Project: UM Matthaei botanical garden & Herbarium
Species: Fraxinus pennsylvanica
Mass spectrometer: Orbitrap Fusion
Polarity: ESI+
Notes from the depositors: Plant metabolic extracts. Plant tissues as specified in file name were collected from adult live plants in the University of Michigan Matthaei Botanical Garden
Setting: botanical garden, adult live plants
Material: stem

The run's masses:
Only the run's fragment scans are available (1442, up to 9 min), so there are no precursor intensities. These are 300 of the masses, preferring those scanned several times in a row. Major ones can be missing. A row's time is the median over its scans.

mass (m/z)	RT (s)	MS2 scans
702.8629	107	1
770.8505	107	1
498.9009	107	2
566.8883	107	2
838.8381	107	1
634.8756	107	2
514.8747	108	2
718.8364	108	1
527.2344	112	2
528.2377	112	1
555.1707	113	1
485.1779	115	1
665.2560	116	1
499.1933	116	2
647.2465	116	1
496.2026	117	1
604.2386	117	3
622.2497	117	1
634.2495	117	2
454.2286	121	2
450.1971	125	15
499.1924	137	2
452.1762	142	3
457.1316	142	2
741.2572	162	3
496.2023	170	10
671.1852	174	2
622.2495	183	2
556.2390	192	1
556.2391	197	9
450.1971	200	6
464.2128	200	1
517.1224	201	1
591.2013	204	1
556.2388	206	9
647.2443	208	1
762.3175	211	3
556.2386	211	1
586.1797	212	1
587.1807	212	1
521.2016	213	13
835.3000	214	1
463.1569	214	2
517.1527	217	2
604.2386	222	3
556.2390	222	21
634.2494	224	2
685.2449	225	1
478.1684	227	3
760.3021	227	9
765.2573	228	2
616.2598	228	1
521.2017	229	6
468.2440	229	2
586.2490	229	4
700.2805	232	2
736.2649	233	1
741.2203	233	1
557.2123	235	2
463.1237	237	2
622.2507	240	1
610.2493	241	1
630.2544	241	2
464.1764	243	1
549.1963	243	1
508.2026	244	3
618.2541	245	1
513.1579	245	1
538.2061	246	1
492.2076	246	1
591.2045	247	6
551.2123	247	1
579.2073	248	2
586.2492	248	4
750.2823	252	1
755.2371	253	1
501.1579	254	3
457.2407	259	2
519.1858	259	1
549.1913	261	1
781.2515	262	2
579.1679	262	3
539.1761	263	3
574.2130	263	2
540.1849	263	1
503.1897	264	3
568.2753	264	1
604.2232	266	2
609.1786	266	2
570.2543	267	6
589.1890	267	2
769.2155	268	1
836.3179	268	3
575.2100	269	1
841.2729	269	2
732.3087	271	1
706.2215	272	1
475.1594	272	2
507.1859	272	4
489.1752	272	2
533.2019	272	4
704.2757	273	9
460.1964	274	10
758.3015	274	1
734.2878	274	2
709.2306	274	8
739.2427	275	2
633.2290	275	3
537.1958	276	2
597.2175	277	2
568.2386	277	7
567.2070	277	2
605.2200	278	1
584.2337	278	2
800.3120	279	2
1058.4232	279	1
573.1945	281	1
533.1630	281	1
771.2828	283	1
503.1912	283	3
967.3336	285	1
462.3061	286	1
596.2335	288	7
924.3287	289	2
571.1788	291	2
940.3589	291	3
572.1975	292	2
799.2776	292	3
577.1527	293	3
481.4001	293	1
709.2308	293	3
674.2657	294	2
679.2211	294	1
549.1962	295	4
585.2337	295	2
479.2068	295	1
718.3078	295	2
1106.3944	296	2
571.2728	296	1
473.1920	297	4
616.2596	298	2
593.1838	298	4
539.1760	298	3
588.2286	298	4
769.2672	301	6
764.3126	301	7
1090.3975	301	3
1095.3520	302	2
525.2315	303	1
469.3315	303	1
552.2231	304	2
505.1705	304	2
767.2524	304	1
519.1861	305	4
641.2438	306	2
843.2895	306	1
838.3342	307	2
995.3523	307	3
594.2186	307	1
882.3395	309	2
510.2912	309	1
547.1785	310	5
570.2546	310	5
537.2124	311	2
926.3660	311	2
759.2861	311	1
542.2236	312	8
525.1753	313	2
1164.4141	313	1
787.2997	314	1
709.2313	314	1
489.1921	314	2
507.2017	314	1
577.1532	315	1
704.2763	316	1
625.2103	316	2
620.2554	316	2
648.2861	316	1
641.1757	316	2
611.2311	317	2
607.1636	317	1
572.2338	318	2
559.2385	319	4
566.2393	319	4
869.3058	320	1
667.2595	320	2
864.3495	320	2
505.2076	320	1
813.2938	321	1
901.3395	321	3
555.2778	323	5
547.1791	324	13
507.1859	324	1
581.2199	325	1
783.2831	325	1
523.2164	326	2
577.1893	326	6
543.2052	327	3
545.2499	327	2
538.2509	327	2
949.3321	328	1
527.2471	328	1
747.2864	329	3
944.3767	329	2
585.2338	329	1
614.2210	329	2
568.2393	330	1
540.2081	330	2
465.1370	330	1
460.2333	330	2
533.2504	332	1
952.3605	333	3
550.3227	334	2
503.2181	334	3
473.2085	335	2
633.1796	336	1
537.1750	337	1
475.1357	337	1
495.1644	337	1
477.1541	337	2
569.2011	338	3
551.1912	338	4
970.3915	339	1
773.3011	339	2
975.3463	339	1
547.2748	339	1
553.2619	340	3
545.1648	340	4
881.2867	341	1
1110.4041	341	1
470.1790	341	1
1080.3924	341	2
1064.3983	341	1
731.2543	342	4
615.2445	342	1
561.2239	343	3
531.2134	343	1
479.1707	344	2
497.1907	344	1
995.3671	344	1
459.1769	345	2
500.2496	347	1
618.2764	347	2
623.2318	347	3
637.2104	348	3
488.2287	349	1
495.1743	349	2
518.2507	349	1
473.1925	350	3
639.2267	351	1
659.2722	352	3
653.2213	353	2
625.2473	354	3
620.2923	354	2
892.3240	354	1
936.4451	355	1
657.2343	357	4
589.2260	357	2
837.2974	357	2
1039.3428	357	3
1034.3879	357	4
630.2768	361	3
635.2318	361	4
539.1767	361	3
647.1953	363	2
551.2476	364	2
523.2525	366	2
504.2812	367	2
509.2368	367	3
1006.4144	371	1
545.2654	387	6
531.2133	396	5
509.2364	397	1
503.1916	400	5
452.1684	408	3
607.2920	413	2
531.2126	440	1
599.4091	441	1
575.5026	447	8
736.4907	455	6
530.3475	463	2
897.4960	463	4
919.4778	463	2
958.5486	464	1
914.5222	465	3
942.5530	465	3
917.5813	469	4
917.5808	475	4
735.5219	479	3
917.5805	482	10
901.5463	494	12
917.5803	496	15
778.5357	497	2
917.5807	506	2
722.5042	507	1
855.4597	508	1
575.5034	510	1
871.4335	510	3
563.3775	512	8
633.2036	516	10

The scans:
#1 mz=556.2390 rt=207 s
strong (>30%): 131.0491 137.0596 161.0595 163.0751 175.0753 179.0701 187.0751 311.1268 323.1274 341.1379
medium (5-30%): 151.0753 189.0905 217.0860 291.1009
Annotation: Tentatively COc1cc(C(OC2OC(CO)C(O)C(O)C2O)C(CO)Oc2ccc(C=CCO)cc2OC)ccc1O or a related isomer (C26H34O12, [M+NH4]+).
Peak assignments:
131.0491 C9H7O+
137.0596 C8H9O2+
151.0753 C9H11O2+
161.0595 C10H9O2+
163.0751 C10H11O2+
175.0753 C11H11O2+
179.0701 C10H11O3+
187.0751 C12H11O2+
189.0905 C12H13O2+
217.0860 C13H13O3+
291.1009 C19H15O3+

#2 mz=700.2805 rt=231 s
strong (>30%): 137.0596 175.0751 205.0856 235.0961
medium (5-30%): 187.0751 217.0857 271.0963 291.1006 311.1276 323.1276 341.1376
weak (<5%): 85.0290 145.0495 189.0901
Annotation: C32H42O16, seen as [M+NH4]+. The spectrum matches Pinoresinol diglucoside, COc1cc(C2OCC3C(c4ccc(OC5OC(CO)C(O)C(O)C5O)c(OC)c4)OCC23)ccc1OC1OC(CO)C(O)C(O)C1O (MSI level 2). Isomers are not excluded.
Peak assignments:
85.0290 C4H5O2+
137.0596 C8H9O2+
175.0751 C11H11O2+
187.0751 C12H11O2+
189.0901 C12H13O2+
205.0856 C12H13O3+
217.0857 C13H13O3+
235.0961 C13H15O4+
271.0963 C16H15O4+
291.1006 C19H15O3+
311.1276 C19H19O4+
323.1276 C20H19O4+
341.1376 C20H21O5+

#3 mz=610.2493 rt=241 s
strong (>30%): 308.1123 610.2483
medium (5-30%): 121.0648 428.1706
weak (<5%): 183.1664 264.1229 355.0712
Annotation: Tentatively COC(=O)C1=COC(OC2OC(CO)C(O)C(O)(O)C2O)C(C=C2CCCC2)C1C=CC1=CC(C(=O)O)=CN(CCO)C1 or a related isomer (C29H39NO13, [M+H]+).
Peak assignments:
121.0648 C8H9O+
308.1123 C15H18NO6+
428.1706 C23H26NO7+ (loss of C6H14O6)
610.2483 precursor

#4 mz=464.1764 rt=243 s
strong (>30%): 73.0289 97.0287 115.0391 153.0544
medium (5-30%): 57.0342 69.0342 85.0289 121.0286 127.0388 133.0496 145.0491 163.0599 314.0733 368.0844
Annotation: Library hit: Gaultherin; C19H26O12; [M+NH4]+; COC(=O)c1ccccc1OC1OC(COC2OCC(O)C(O)C2O)C(O)C(O)C1O. A positional isomer or stereoisomer could give the same spectrum.
Peak assignments:
57.0342 C3H5O+
69.0342 C4H5O+
73.0289 C3H5O2+
85.0289 C4H5O2+
97.0287 C5H5O2+
115.0391 C5H7O3+
121.0286 C7H5O2+
127.0388 C6H7O3+
133.0496 C5H9O4+
145.0491 C6H9O4+
153.0544 C8H9O3+
163.0599 C6H11O5+

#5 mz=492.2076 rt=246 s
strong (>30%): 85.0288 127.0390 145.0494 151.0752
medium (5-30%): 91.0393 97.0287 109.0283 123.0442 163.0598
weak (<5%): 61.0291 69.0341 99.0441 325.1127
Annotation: Likely C=CCc1ccc(OC2OC(COC3OC(CO)C(O)C(O)C3O)C(O)C(O)C2O)c(O)c1 or a close isomer (C21H30O12, [M+NH4]+). Likely class: Organooxygen compounds.
Peak assignments:
85.0288 C4H5O2+
91.0393 C3H7O3+
97.0287 C5H5O2+
109.0283 C6H5O2+
123.0442 C7H7O2+
127.0390 C6H7O3+
145.0494 C6H9O4+
151.0752 C9H11O2+
163.0598 C6H11O5+

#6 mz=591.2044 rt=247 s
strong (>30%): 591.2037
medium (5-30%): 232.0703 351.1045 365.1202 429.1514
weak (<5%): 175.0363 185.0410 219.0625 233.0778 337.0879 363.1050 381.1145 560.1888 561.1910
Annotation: Tentatively Citrusin B, COc1cc(C(O)C(CO)Oc2c(OC)cc(C=CCO)cc2OC)ccc1OC1OC(CO)C(O)C(O)C1O or a related isomer (C27H36O13, [M+Na]+).
Peak assignments:
175.0363 C8H8NaO3+
185.0410 C6H10NaO5+
219.0625 C10H12NaO4+
232.0703 C11H13NaO4+•
233.0778 C11H14NaO4+
337.0879 C14H18NaO8+
351.1045 C15H20NaO8+
363.1050 C16H20NaO8+
365.1202 C16H22NaO8+
381.1145 C16H22NaO9+
429.1514 C21H26NaO8+ (loss of C6H10O5)
591.2037 precursor

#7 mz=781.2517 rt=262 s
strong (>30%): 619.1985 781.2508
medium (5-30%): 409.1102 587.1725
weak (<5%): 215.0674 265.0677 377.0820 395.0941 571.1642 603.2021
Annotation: Tentatively (not validated), CC=C1C(OC2OC(CO)C(O)C(O)C2O)OC=C(C(=O)OC)C1CC(=O)OCC1OC(Oc2c(OC)cc(C=CCO)cc2OC)C(O)C(O)C1O or a related isomer (C34H46O19, [M+Na]+).
Peak assignments:
409.1102 C17H22NaO10+
587.1725 C27H32NaO13+ (loss of C7H14O6)
619.1985 C28H36NaO14+ (loss of C6H10O5)
781.2508 precursor

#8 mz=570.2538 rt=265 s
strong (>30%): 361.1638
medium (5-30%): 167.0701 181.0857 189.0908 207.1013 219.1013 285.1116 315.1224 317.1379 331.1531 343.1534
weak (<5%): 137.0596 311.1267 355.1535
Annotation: Tentatively COc1cc(C2Oc3c(OC)cc(CCCO)cc3C2COC2OC(CO)C(O)C(O)C2O)cc(OC)c1O or a related isomer (C27H36O12, [M+NH4]+). Likely class: 2-arylbenzofuran flavonoids.
Peak assignments:
167.0701 C9H11O3+
181.0857 C10H13O3+
189.0908 C12H13O2+
207.1013 C12H15O3+
219.1013 C13H15O3+
285.1116 C17H17O4+
311.1267 C19H19O4+
315.1224 C18H19O5+
317.1379 C18H21O5+
331.1531 C19H23O5+
343.1534 C20H23O5+
361.1638 C20H25O6+

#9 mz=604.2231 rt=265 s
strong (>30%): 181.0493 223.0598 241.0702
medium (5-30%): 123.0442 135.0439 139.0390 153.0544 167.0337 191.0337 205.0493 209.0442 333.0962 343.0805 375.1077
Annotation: Tentatively COC(=O)C1=COC(OC2OC(CO)C(O)C(O)C2O)C(=CCO)C1CC(=O)OCC(OC)c1ccc(O)c(O)c1 or a related isomer (C26H34O15, [M+NH4]+).
Structure candidates for C26H34O15 [M+NH4]+, most likely first:
COC(=O)C1=COC(OC2OC(CO)C(O)C(O)C2O)C(=CCO)C1CC(=O)OCC(OC)c1ccc(O)c(O)c1 0.11
not listed 0.89
Peak assignments:
123.0442 C7H7O2+
135.0439 C8H7O2+
139.0390 C7H7O3+
153.0544 C8H9O3+
167.0337 C8H7O4+
181.0493 C9H9O4+
191.0337 C10H7O4+
205.0493 C11H9O4+
209.0442 C10H9O5+
223.0598 C11H11O5+
241.0702 C11H13O6+
333.0962 C17H17O7+

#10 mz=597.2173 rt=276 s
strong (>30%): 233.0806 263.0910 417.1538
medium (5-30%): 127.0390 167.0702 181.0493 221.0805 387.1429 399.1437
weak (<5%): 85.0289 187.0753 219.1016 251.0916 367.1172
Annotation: Tentatively COc1cc(C(=O)C2COC(c3cc(OC)c(OC4OC(CO)C(O)C(O)C4O)c(OC)c3)C2CO)cc(OC)c1O or a related isomer (C28H36O14, [M+H]+).
Peak assignments:
127.0390 C6H7O3+
167.0702 C9H11O3+
181.0493 C9H9O4+
187.0753 C12H11O2+
221.0805 C12H13O4+
233.0806 C13H13O4+
263.0910 C14H15O5+
387.1429 C21H23O7+
399.1437 C22H23O7+ (loss of C6H14O7)
417.1538 C22H25O8+ (loss of C6H12O6)

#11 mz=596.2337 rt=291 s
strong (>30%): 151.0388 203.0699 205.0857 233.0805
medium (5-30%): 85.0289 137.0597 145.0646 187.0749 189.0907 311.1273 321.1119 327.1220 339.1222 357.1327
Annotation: [M+NH4]+, C28H34O13, C1(c2ccc(O)c(OC)c2)OCC2(OC(C)=O)C(c3ccc(OC4OC(CO)C(O)C(O)C4O)c(OC)c3)OCC12, 8-Hydroxypinoresinol-acetat [level 2] Isomers are not excluded.
Peak assignments:
85.0289 C4H5O2+
137.0597 C8H9O2+
151.0388 C8H7O3+
187.0749 C12H11O2+
189.0907 C12H13O2+
203.0699 C12H11O3+
205.0857 C12H13O3+
233.0805 C13H13O4+
311.1273 C19H19O4+
321.1119 C20H17O4+
327.1220 C19H19O5+
339.1222 C20H19O5+
357.1327 C20H21O6+

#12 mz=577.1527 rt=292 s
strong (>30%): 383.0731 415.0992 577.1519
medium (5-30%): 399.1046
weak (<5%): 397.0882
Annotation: Tentatively COC(=O)C1=COC(OC2OC(CO)C(O)C(O)C2O)C(=CC(=O)OCCc2ccc(O)cc2)C1CC(=O)O or a related isomer (C25H30O14, [M+Na]+).
Peak assignments:
383.0731 C18H16NaO8+ (loss of C7H14O6)
399.1046 C19H20NaO8+ (loss of C6H10O6)
415.0992 C19H20NaO9+ (loss of C6H10O5)
577.1519 precursor

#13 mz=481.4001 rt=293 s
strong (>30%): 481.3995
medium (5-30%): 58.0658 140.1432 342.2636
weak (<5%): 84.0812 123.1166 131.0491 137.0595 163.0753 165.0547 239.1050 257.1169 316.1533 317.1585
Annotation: [M+H]+ of C28H52N2O4, probably Bis(2,2,6,6-tetramethyl-4-piperidyl)sebacate, CC1(C)CC(OC(=O)CCCCCCCCC(=O)OC2CC(C)(C)NC(C)(C)C2)CC(C)(C)N1.
Structure candidates for C28H52N2O4 [M+H]+, most likely first:
Bis(2,2,6,6-tetramethyl-4-piperidyl)sebacate, CC1(C)CC(OC(=O)CCCCCCCCC(=O)OC2CC(C)(C)NC(C)(C)C2)CC(C)(C)N1 0.77
not listed 0.23
Peak assignments:
58.0658 C3H8N+
84.0812 C5H10N+ tetrahydropyridinium (piperidine type)
123.1166 C9H15+
131.0491 C9H7O+
137.0595 C8H9O2+
140.1432 C9H18N+ (*C1CC(C)(C)NC(C)(C)C1)
163.0753 C10H11O2+
165.0547 C9H9O3+
342.2636 C19H36NO4+ (*OC(=O)CCCCCCCCC(=O)OC1CC(C)(C)NC(C)(C)C1)
481.3995 precursor

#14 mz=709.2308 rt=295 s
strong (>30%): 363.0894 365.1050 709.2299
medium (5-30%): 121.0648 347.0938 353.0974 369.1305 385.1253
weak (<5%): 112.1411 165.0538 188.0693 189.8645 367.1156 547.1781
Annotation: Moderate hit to Excelside b, CC=C1C(OC2OC(COC3OC(CO)C(O)C(O)C3O)C(O)C(O)C2O)OC=C(C(=O)OC)C1CC(=O)OCCc1ccc(O)cc1; C31H42O17 as [M+Na]+. The formula is firmer than the structure.
Peak assignments:
121.0648 C8H9O+
165.0538 C9H9O3+
347.0938 C12H20NaO10+
363.0894 C12H20NaO11+
365.1050 C12H22NaO11+
367.1156 C19H20NaO6+
369.1305 C19H22NaO6+
385.1253 C19H22NaO7+
709.2299 precursor

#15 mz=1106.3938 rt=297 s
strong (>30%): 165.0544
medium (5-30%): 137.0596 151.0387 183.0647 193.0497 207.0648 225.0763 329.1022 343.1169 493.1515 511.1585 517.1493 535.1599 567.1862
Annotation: Tentatively CC=C1C(OC2OC(CO)C(O)C(O)C2O)OC=C(C(=O)OC)C1CC(=O)OCCc1ccc(OOC2OC(COC(=O)CC3C(C(=O)OC)=COC(OC4OC(CO)C(O)C(O)C4O)C3=CC)C(O)C(O)C2O)cc1 or a related isomer (C48H64O28, [M+NH4]+). Likely class: Saccharolipids.
Structure candidates for C48H64O28 [M+NH4]+, most likely first:
CC=C1C(OC2OC(CO)C(O)C(O)C2O)OC=C(C(=O)OC)C1CC(=O)OCCc1ccc(OOC2OC(COC(=O)CC3C(C(=O)OC)=COC(OC4OC(CO)C(O)C(O)C4O)C3=CC)C(O)C(O)C2O)cc1 0.30
not listed 0.70
Peak assignments:
137.0596 C8H9O2+
151.0387 C8H7O3+
165.0544 C9H9O3+
183.0647 C9H11O4+
193.0497 C10H9O4+
207.0648 C11H11O4+
225.0763 C11H13O5+
329.1022 C18H17O6+
343.1169 C19H19O6+
493.1515 C30H23NO6+•
511.1585 C27H27O10+
517.1493 C29H25O9+

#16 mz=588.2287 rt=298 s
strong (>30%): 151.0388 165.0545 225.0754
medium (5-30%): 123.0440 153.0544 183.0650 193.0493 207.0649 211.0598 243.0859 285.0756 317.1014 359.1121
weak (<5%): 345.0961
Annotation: Tentatively 2''-Methoxy-(S)-oleuropein, CC=C1C(OC2OC(CO)C(O)C(O)C2O)OC=C(C(=O)OC)C1CC(=O)OCC(OC)c1ccc(O)c(O)c1 or a related isomer (C26H34O14, [M+NH4]+). Likely class: Prenol lipids.
Structure candidates for C26H34O14 [M+NH4]+, most likely first:
2''-Methoxy-(S)-oleuropein, CC=C1C(OC2OC(CO)C(O)C(O)C2O)OC=C(C(=O)OC)C1CC(=O)OCC(OC)c1ccc(O)c(O)c1 0.41
not listed 0.59
Peak assignments:
123.0440 C7H7O2+
151.0388 C8H7O3+
153.0544 C8H9O3+
165.0545 C9H9O3+
183.0650 C9H11O4+
193.0493 C10H9O4+
207.0649 C11H11O4+
211.0598 C10H11O5+
225.0754 C11H13O5+
243.0859 C11H15O6+
285.0756 C16H13O5+
317.1014 C17H17O6+

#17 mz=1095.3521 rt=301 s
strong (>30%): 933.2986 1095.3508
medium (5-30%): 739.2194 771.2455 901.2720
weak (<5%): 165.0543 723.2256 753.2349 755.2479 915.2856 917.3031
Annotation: C48H64O27, [M+Na]+: CC=C1C(OC2OC(CO)C(O)C(O)C2O)OC=C(C(=O)OC)C1CC(=O)OCC1OC(OCCc2ccc(O)cc2)C(O)C(O)C1OC(=O)CC1C(C(=O)OC)=COC(OC2OC(CO)C(O)C(O)C2O)C1=CC or an isomer (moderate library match).
Peak assignments:
753.2349 C36H42NaO16+
917.3031 C42H54NaO21+ (loss of C6H10O6)
933.2986 C42H54NaO22+ (loss of C6H10O5)
1095.3508 precursor

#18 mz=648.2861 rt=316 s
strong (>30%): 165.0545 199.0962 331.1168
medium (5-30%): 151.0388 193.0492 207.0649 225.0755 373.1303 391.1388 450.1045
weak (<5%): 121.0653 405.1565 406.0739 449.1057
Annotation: Tentatively CC=C1C(OC2OC(CO)C(O)C(O)C2O)OC=C(C(=O)OC)C1CC(=O)OCC(C(=O)OC)C1CCC(C)C1C(=O)OC or a related isomer (C29H42O15, [M+NH4]+). Likely class: Prenol lipids.
Structure candidates for C29H42O15 [M+NH4]+, most likely first:
CC=C1C(OC2OC(CO)C(O)C(O)C2O)OC=C(C(=O)OC)C1CC(=O)OCC(C(=O)OC)C1CCC(C)C1C(=O)OC 0.38
C=CC1C(OC2OC(CO)C(O)C(O)C2O)OC=C(C(=O)OC)C1CC(=O)OC1CC2C(COC(O)C2C(=O)OCC)C1C (in silico) 0.03
not listed 0.59
Peak assignments:
121.0653 C8H9O+
151.0388 C8H7O3+
165.0545 C9H9O3+
193.0492 C10H9O4+
199.0962 C10H15O4+
207.0649 C11H11O4+
225.0755 C11H13O5+
331.1168 C18H19O6+

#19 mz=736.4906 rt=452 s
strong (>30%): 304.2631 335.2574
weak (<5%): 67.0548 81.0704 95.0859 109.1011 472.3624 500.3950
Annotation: Likely LNAPE 36:6|LNAPE 18:3/N-18:3, CCC=CCC=CCC=CCCCCCCCC(=O)NCCOP(=O)(O)OCC(O)COC(=O)CCCCCCCC=CCC=CCC=CCC or a close isomer (C41H70NO8P, [M+H]+). Likely class: Glycerophospholipids.
Peak assignments:
304.2631 C20H34NO+
335.2574 C21H35O3+

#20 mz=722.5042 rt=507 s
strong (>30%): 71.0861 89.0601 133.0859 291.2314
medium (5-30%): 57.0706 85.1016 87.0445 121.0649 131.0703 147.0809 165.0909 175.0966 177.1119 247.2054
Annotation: Tentatively CCCCCCCCCc1ccc(OCCOCCOCCOCCOCCOCCOCCOCCOCCOCCOCCO)cc1 or a related isomer (C37H68O12, [M+NH4]+). Likely class: Phenol ethers.
Structure candidates for C37H68O12 [M+NH4]+, most likely first:
CCCCCCCCCc1ccc(OCCOCCOCCOCCOCCOCCOCCOCCOCCOCCOCCO)cc1 0.37
CCCCCCC(C)(C)c1ccc(OCCOCCOCCOCCOCCOCCOCCOCCOCCOCCOCCO)cc1 0.11
CCC(C)CCC(CC)c1ccc(OCCOCCOCCOCCOCCOCCOCCOCCOCCOCCOCCO)cc1 0.06
not listed 0.46
Peak assignments:
57.0706 C4H9+
71.0861 C5H11+
85.1016 C6H13+
87.0445 C4H7O2+
89.0601 C4H9O2+
121.0649 C8H9O+
131.0703 C6H11O3+
133.0859 C6H13O3+
147.0809 C10H11O+
165.0909 C10H13O2+
175.0966 C8H15O4+
177.1119 C8H17O4+
247.2054 C17H27O+
291.2314 C19H31O2+

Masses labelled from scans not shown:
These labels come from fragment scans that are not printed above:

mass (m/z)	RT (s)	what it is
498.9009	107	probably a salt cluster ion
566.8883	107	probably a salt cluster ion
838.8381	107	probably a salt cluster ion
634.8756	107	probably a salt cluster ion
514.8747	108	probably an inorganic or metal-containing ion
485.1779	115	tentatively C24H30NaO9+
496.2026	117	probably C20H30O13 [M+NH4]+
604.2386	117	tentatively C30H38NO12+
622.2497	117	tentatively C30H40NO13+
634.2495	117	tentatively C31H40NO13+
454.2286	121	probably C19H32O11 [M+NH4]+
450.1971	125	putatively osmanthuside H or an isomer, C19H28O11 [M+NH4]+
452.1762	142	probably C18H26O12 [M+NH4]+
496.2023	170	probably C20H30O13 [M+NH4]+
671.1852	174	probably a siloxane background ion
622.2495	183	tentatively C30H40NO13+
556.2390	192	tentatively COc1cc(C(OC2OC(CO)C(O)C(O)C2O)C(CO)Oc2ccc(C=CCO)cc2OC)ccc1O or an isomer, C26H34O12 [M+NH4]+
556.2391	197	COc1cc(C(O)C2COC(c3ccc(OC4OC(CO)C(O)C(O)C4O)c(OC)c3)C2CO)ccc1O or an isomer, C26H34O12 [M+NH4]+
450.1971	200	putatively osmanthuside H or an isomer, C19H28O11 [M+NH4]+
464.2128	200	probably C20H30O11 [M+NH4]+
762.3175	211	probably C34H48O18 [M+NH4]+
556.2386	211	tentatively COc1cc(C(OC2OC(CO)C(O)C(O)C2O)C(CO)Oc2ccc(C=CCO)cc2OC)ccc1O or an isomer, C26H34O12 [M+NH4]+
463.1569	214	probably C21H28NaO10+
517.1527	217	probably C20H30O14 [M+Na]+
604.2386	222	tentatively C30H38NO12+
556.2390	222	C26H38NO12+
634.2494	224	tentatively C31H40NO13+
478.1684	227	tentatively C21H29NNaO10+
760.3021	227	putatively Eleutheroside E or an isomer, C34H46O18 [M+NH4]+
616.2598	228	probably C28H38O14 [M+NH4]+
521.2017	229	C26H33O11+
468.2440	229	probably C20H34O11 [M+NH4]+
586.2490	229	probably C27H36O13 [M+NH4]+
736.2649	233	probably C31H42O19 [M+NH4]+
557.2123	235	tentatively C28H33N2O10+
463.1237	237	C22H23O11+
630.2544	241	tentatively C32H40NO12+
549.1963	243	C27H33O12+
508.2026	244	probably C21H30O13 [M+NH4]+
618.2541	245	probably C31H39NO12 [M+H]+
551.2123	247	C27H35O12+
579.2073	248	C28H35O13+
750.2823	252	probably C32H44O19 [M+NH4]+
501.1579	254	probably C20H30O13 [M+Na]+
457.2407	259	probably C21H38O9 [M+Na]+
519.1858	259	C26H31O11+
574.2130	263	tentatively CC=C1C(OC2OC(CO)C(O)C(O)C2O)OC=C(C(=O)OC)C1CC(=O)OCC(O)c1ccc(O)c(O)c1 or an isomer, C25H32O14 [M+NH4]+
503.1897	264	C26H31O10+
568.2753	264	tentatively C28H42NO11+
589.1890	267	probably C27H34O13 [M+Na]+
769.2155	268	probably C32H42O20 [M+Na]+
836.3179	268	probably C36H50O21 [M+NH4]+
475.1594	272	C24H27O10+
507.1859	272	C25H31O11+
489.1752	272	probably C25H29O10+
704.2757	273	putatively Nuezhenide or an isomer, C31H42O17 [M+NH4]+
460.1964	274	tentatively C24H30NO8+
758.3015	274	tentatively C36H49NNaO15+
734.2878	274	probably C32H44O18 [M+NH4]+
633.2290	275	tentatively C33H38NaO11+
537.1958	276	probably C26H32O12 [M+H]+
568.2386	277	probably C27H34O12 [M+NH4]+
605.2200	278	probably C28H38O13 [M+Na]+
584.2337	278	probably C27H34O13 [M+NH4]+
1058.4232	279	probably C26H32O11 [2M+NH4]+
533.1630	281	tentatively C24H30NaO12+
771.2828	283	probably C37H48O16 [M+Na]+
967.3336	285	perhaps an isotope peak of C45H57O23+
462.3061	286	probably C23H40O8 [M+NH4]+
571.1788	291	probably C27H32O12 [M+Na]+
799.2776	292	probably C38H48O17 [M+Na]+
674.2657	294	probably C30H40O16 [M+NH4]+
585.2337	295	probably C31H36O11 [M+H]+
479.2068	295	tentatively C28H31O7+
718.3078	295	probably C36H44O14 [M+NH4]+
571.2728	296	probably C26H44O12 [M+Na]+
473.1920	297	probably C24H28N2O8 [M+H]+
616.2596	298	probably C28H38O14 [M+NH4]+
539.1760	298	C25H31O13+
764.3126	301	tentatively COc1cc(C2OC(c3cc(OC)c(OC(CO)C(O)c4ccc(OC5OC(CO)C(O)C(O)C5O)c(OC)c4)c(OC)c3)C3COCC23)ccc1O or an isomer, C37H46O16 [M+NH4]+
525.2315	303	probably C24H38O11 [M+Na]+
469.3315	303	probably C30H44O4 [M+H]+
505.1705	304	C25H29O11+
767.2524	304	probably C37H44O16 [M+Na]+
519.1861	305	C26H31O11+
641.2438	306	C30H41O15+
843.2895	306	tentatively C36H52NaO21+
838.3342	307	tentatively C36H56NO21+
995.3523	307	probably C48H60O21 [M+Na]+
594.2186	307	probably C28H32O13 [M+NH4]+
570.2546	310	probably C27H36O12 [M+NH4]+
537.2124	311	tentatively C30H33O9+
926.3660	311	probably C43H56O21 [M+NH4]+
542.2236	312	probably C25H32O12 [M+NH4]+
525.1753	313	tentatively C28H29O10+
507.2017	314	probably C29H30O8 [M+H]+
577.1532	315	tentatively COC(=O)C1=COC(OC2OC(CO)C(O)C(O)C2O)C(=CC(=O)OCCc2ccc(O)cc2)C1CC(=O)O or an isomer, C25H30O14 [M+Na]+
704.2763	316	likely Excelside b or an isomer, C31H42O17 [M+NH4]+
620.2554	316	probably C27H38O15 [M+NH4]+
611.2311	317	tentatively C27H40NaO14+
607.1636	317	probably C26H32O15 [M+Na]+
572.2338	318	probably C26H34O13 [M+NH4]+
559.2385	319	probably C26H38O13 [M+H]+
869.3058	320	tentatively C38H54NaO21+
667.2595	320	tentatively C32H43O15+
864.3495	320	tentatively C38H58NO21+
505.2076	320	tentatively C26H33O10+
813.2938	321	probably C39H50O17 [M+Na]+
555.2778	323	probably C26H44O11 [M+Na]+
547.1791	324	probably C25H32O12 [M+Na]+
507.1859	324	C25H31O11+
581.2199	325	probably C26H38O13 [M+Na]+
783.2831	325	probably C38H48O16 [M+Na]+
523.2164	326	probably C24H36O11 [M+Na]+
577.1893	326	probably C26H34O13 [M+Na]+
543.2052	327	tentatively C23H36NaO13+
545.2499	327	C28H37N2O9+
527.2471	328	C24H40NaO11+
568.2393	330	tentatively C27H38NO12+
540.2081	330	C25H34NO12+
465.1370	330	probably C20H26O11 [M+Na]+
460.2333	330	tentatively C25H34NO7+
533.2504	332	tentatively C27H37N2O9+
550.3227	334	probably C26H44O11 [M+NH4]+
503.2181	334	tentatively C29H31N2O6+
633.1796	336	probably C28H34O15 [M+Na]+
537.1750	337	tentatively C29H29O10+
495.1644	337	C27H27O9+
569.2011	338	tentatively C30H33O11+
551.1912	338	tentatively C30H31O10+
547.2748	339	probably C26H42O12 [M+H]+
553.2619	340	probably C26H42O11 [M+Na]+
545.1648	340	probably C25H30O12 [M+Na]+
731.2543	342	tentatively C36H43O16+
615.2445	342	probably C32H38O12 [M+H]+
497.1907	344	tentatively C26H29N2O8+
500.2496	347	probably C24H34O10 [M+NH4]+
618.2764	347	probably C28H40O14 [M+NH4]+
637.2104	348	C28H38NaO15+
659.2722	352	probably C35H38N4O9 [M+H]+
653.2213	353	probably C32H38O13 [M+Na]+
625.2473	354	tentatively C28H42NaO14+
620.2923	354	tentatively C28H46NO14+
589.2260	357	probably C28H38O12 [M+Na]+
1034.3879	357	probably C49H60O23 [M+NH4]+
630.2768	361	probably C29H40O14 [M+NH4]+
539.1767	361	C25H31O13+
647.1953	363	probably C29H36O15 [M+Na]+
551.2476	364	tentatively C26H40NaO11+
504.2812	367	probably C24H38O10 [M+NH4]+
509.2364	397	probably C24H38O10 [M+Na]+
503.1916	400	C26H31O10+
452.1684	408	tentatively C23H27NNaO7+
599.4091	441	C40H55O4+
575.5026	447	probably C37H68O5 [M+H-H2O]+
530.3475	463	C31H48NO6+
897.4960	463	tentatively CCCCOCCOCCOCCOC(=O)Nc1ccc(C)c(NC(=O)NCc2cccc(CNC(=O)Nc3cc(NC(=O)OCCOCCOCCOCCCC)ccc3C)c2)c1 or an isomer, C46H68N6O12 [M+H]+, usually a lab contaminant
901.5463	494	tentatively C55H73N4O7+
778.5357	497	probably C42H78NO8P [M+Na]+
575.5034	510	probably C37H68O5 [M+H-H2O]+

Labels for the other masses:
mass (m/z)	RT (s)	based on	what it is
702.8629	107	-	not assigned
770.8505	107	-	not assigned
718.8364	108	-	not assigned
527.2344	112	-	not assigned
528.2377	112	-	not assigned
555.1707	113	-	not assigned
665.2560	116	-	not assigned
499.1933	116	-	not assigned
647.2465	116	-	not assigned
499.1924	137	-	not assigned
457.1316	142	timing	probably [M+Na]+ of the molecule that gives 452.1762 (C18H26O12)
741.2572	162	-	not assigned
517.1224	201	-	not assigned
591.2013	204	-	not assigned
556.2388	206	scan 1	tentatively COc1cc(C(OC2OC(CO)C(O)C(O)C2O)C(CO)Oc2ccc(C=CCO)cc2OC)ccc1O or an isomer, C26H34O12 [M+NH4]+
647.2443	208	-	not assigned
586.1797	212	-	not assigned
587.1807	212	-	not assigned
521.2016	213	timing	probably [M+H-H2O]+ of the molecule that gives 556.2386 (C26H34O12)
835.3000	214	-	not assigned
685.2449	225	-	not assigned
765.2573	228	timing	probably [M+Na]+ of the molecule that gives 760.3021 (putatively Eleutheroside E or an isomer)
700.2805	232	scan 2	putatively Pinoresinol diglucoside or an isomer, C32H42O16 [M+NH4]+
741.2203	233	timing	probably [M+Na]+ of the molecule that gives 736.2649 (C31H42O19)
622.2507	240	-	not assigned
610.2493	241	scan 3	tentatively COC(=O)C1=COC(OC2OC(CO)C(O)C(O)(O)C2O)C(C=C2CCCC2)C1C=CC1=CC(C(=O)O)=CN(CCO)C1 or an isomer, C29H39NO13 [M+H]+
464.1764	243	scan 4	putatively Gaultherin or an isomer, C19H26O12 [M+NH4]+
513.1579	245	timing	probably [M+Na]+ of the molecule that gives 508.2026 (C21H30O13)
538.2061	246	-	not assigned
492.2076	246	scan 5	likely C=CCc1ccc(OC2OC(COC3OC(CO)C(O)C(O)C3O)C(O)C(O)C2O)c(O)c1 or an isomer, C21H30O12 [M+NH4]+
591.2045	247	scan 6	tentatively Citrusin B or an isomer, C27H36O13 [M+Na]+
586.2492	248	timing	probably [M+NH4]+ of the molecule that gives 591.2045 (tentatively Citrusin B or an isomer)
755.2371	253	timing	probably [M+Na]+ of the molecule that gives 750.2823 (C32H44O19)
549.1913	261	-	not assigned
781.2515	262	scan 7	tentatively (not validated) or an isomer, C34H46O19 [M+Na]+
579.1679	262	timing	probably [M+Na]+ of the molecule that gives 574.2130 (C25H32O14)
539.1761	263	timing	probably [M+H-H2O]+ of the molecule that gives 574.2130 (C25H32O14)
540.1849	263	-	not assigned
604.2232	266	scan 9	tentatively COC(=O)C1=COC(OC2OC(CO)C(O)C(O)C2O)C(=CCO)C1CC(=O)OCC(OC)c1ccc(O)c(O)c1 or an isomer, C26H34O15 [M+NH4]+
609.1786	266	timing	probably [M+Na]+ of the molecule that gives 604.2232 (C26H34O15)
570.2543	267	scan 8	tentatively COc1cc(C2Oc3c(OC)cc(CCCO)cc3C2COC2OC(CO)C(O)C(O)C2O)cc(OC)c1O or an isomer, C27H36O12 [M+NH4]+
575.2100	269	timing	probably [M+Na]+ of the molecule that gives 570.2543 (C27H36O12)
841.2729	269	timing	probably [M+Na]+ of the molecule that gives 836.3179 (C36H50O21)
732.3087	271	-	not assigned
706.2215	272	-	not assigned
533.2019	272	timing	probably [M+H-H2O]+ of the molecule that gives 568.2386 (C27H34O12)
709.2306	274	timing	probably [M+Na]+ of the molecule that gives 704.2757 (putatively Nuezhenide or an isomer)
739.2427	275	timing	probably [M+Na]+ of the molecule that gives 734.2878 (C32H44O18)
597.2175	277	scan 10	tentatively COc1cc(C(=O)C2COC(c3cc(OC)c(OC4OC(CO)C(O)C(O)C4O)c(OC)c3)C2CO)cc(OC)c1O or an isomer, C28H36O14 [M+H]+
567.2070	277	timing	probably [M+H]+ of the molecule that gives 584.2337 (C27H34O13)
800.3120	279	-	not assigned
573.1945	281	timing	probably [M+Na]+ of the molecule that gives 568.2386 (C27H34O12)
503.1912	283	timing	probably [M+H-H2O]+ of the molecule that gives 1058.4232 (C26H32O11)
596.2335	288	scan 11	putatively 8-Hydroxypinoresinol-acetat or an isomer, C28H34O13 [M+NH4]+
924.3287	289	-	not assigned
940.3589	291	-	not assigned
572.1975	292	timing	probably [M+NH4]+ of the molecule that gives 577.1527 (C25H30O14)
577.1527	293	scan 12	tentatively COC(=O)C1=COC(OC2OC(CO)C(O)C(O)C2O)C(=CC(=O)OCCc2ccc(O)cc2)C1CC(=O)O or an isomer, C25H30O14 [M+Na]+
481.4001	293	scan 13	likely Bis(2,2,6,6-tetramethyl-4-piperidyl)sebacate, C28H52N2O4 [M+H]+, usually a lab contaminant
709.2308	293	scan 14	tentatively Excelside b or an isomer, C31H42O17 [M+Na]+
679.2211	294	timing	probably [M+Na]+ of the molecule that gives 674.2657 (C30H40O16)
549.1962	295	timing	probably [M+H]+ of the molecule that gives 571.1788 (C27H32O12)
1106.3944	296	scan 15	tentatively CC=C1C(OC2OC(CO)C(O)C(O)C2O)OC=C(C(=O)OC)C1CC(=O)OCCc1ccc(OOC2OC(COC(=O)CC3C(C(=O)OC)=COC(OC4OC(CO)C(O)C(O)C4O)C3=CC)C(O)C(O)C2O)cc1 or an isomer, C48H64O28 [M+NH4]+
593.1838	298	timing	probably [M+Na]+ of the molecule that gives 588.2286 (tentatively 2''-Methoxy-(S)-oleuropein or an isomer)
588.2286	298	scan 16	tentatively 2''-Methoxy-(S)-oleuropein or an isomer, C26H34O14 [M+NH4]+
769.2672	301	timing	probably [M+Na]+ of the molecule that gives 764.3126 (C37H46O16)
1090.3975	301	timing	probably [M+NH4]+ of the molecule that gives 1095.3520 (C48H64O27)
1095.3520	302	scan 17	tentatively CC=C1C(OC2OC(CO)C(O)C(O)C2O)OC=C(C(=O)OC)C1CC(=O)OCC1OC(OCCc2ccc(O)cc2)C(O)C(O)C1OC(=O)CC1C(C(=O)OC)=COC(OC2OC(CO)C(O)C(O)C2O)C1=CC or an isomer, C48H64O27 [M+Na]+
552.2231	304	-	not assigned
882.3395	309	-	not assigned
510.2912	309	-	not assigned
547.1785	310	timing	probably [M+Na]+ of the molecule that gives 542.2236 (C25H32O12)
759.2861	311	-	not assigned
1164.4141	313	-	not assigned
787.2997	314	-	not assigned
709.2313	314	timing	probably [M+Na]+ of the molecule that gives 704.2763 (likely Excelside b or an isomer)
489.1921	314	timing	probably [M+H-H2O]+ of the molecule that gives 507.2017 (C29H30O8)
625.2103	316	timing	probably [M+Na]+ of the molecule that gives 620.2554 (C27H38O15)
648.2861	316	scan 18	tentatively CC=C1C(OC2OC(CO)C(O)C(O)C2O)OC=C(C(=O)OC)C1CC(=O)OCC(C(=O)OC)C1CCC(C)C1C(=O)OC or an isomer, C29H42O15 [M+NH4]+
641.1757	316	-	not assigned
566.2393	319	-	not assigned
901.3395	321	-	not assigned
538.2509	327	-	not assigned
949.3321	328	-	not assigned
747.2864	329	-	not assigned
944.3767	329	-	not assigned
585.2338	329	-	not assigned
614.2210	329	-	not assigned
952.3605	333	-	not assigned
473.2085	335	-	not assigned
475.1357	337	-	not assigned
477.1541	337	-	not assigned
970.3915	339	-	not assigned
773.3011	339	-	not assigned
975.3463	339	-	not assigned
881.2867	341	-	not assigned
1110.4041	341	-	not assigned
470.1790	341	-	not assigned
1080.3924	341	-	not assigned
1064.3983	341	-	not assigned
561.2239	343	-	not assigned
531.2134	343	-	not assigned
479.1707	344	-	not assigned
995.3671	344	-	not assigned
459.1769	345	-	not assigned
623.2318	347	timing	probably [M+Na]+ of the molecule that gives 618.2764 (C28H40O14)
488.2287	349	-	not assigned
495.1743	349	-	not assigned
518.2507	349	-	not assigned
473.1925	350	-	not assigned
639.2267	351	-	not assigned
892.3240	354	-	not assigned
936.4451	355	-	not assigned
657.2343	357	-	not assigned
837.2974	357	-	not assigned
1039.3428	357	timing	probably [M+Na]+ of the molecule that gives 1034.3879 (C49H60O23)
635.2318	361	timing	probably [M+Na]+ of the molecule that gives 630.2768 (C29H40O14)
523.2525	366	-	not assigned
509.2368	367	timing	probably [M+Na]+ of the molecule that gives 504.2812 (C24H38O10)
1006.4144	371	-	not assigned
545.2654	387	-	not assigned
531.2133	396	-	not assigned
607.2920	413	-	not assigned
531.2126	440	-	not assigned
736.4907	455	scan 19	likely LNAPE 36:6|LNAPE 18:3/N-18:3 or an isomer, C41H70NO8P [M+H]+
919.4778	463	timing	probably [M+Na]+ of the molecule that gives 897.4960 (C46H68N6O12), usually a lab contaminant
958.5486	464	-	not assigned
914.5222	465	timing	probably [M+NH4]+ of the molecule that gives 897.4960 (C46H68N6O12), usually a lab contaminant
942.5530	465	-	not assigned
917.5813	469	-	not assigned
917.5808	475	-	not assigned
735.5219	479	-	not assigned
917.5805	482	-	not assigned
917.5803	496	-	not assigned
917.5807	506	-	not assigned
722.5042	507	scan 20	tentatively CCCCCCCCCc1ccc(OCCOCCOCCOCCOCCOCCOCCOCCOCCOCCOCCO)cc1 or an isomer, C37H68O12 [M+NH4]+, usually a lab contaminant
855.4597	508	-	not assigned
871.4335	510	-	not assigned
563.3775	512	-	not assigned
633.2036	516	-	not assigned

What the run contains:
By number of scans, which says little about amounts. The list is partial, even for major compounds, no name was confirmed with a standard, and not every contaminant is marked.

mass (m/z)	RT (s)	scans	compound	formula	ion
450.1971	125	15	putatively osmanthuside H or an isomer	C19H28O11	[M+NH4]+
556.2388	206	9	tentatively COc1cc(C(OC2OC(CO)C(O)C(O)C2O)C(CO)Oc2ccc(C=CCO)cc2OC)ccc1O or an isomer	C26H34O12	[M+NH4]+
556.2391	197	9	COc1cc(C(O)C2COC(c3ccc(OC4OC(CO)C(O)C(O)C4O)c(OC)c3)C2CO)ccc1O or an isomer	C26H34O12	[M+NH4]+
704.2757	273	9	putatively Nuezhenide or an isomer	C31H42O17	[M+NH4]+
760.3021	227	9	putatively Eleutheroside E or an isomer	C34H46O18	[M+NH4]+
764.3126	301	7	tentatively COc1cc(C2OC(c3cc(OC)c(OC(CO)C(O)c4ccc(OC5OC(CO)C(O)C(O)C5O)c(OC)c4)c(OC)c3)C3COCC23)ccc1O or an isomer	C37H46O16	[M+NH4]+
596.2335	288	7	putatively 8-Hydroxypinoresinol-acetat or an isomer	C28H34O13	[M+NH4]+
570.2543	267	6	tentatively COc1cc(C2Oc3c(OC)cc(CCCO)cc3C2COC2OC(CO)C(O)C(O)C2O)cc(OC)c1O or an isomer	C27H36O12	[M+NH4]+
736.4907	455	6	likely LNAPE 36:6|LNAPE 18:3/N-18:3 or an isomer	C41H70NO8P	[M+H]+
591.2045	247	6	tentatively Citrusin B or an isomer	C27H36O13	[M+Na]+
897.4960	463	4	tentatively CCCCOCCOCCOCCOC(=O)Nc1ccc(C)c(NC(=O)NCc2cccc(CNC(=O)Nc3cc(NC(=O)OCCOCCOCCOCCCC)ccc3C)c2)c1 or an isomer, usually a lab contaminant	C46H68N6O12	[M+H]+
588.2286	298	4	tentatively 2''-Methoxy-(S)-oleuropein or an isomer	C26H34O14	[M+NH4]+
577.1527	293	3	tentatively COC(=O)C1=COC(OC2OC(CO)C(O)C(O)C2O)C(=CC(=O)OCCc2ccc(O)cc2)C1CC(=O)O or an isomer	C25H30O14	[M+Na]+
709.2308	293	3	tentatively Excelside b or an isomer	C31H42O17	[M+Na]+
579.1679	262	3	tentatively CC=C1C(OC2OC(CO)C(O)C(O)C2O)OC=C(C(=O)OC)C1CC(=O)OCC(O)c1ccc(O)c(O)c1 or an isomer	C25H32O14	probably [M+Na]+
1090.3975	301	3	tentatively CC=C1C(OC2OC(CO)C(O)C(O)C2O)OC=C(C(=O)OC)C1CC(=O)OCC1OC(OCCc2ccc(O)cc2)C(O)C(O)C1OC(=O)CC1C(C(=O)OC)=COC(OC2OC(CO)C(O)C(O)C2O)C1=CC or an isomer	C48H64O27	probably [M+NH4]+
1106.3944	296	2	tentatively CC=C1C(OC2OC(CO)C(O)C(O)C2O)OC=C(C(=O)OC)C1CC(=O)OCCc1ccc(OOC2OC(COC(=O)CC3C(C(=O)OC)=COC(OC4OC(CO)C(O)C(O)C4O)C3=CC)C(O)C(O)C2O)cc1 or an isomer	C48H64O28	[M+NH4]+
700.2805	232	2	putatively Pinoresinol diglucoside or an isomer	C32H42O16	[M+NH4]+
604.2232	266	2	tentatively COC(=O)C1=COC(OC2OC(CO)C(O)C(O)C2O)C(=CCO)C1CC(=O)OCC(OC)c1ccc(O)c(O)c1 or an isomer	C26H34O15	[M+NH4]+
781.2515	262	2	tentatively (not validated) or an isomer	C34H46O19	[M+Na]+
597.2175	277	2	tentatively COc1cc(C(=O)C2COC(c3cc(OC)c(OC4OC(CO)C(O)C(O)C4O)c(OC)c3)C2CO)cc(OC)c1O or an isomer	C28H36O14	[M+H]+
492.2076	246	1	likely C=CCc1ccc(OC2OC(COC3OC(CO)C(O)C(O)C3O)C(O)C(O)C2O)c(O)c1 or an isomer	C21H30O12	[M+NH4]+
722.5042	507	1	tentatively CCCCCCCCCc1ccc(OCCOCCOCCOCCOCCOCCOCCOCCOCCOCCOCCO)cc1 or an isomer, usually a lab contaminant	C37H68O12	[M+NH4]+
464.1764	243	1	putatively Gaultherin or an isomer	C19H26O12	[M+NH4]+
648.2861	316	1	tentatively CC=C1C(OC2OC(CO)C(O)C(O)C2O)OC=C(C(=O)OC)C1CC(=O)OCC(C(=O)OC)C1CCC(C)C1C(=O)OC or an isomer	C29H42O15	[M+NH4]+
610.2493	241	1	tentatively COC(=O)C1=COC(OC2OC(CO)C(O)C(O)(O)C2O)C(C=C2CCCC2)C1C=CC1=CC(C(=O)O)=CN(CCO)C1 or an isomer	C29H39NO13	[M+H]+
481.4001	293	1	likely Bis(2,2,6,6-tetramethyl-4-piperidyl)sebacate, usually a lab contaminant	C28H52N2O4	[M+H]+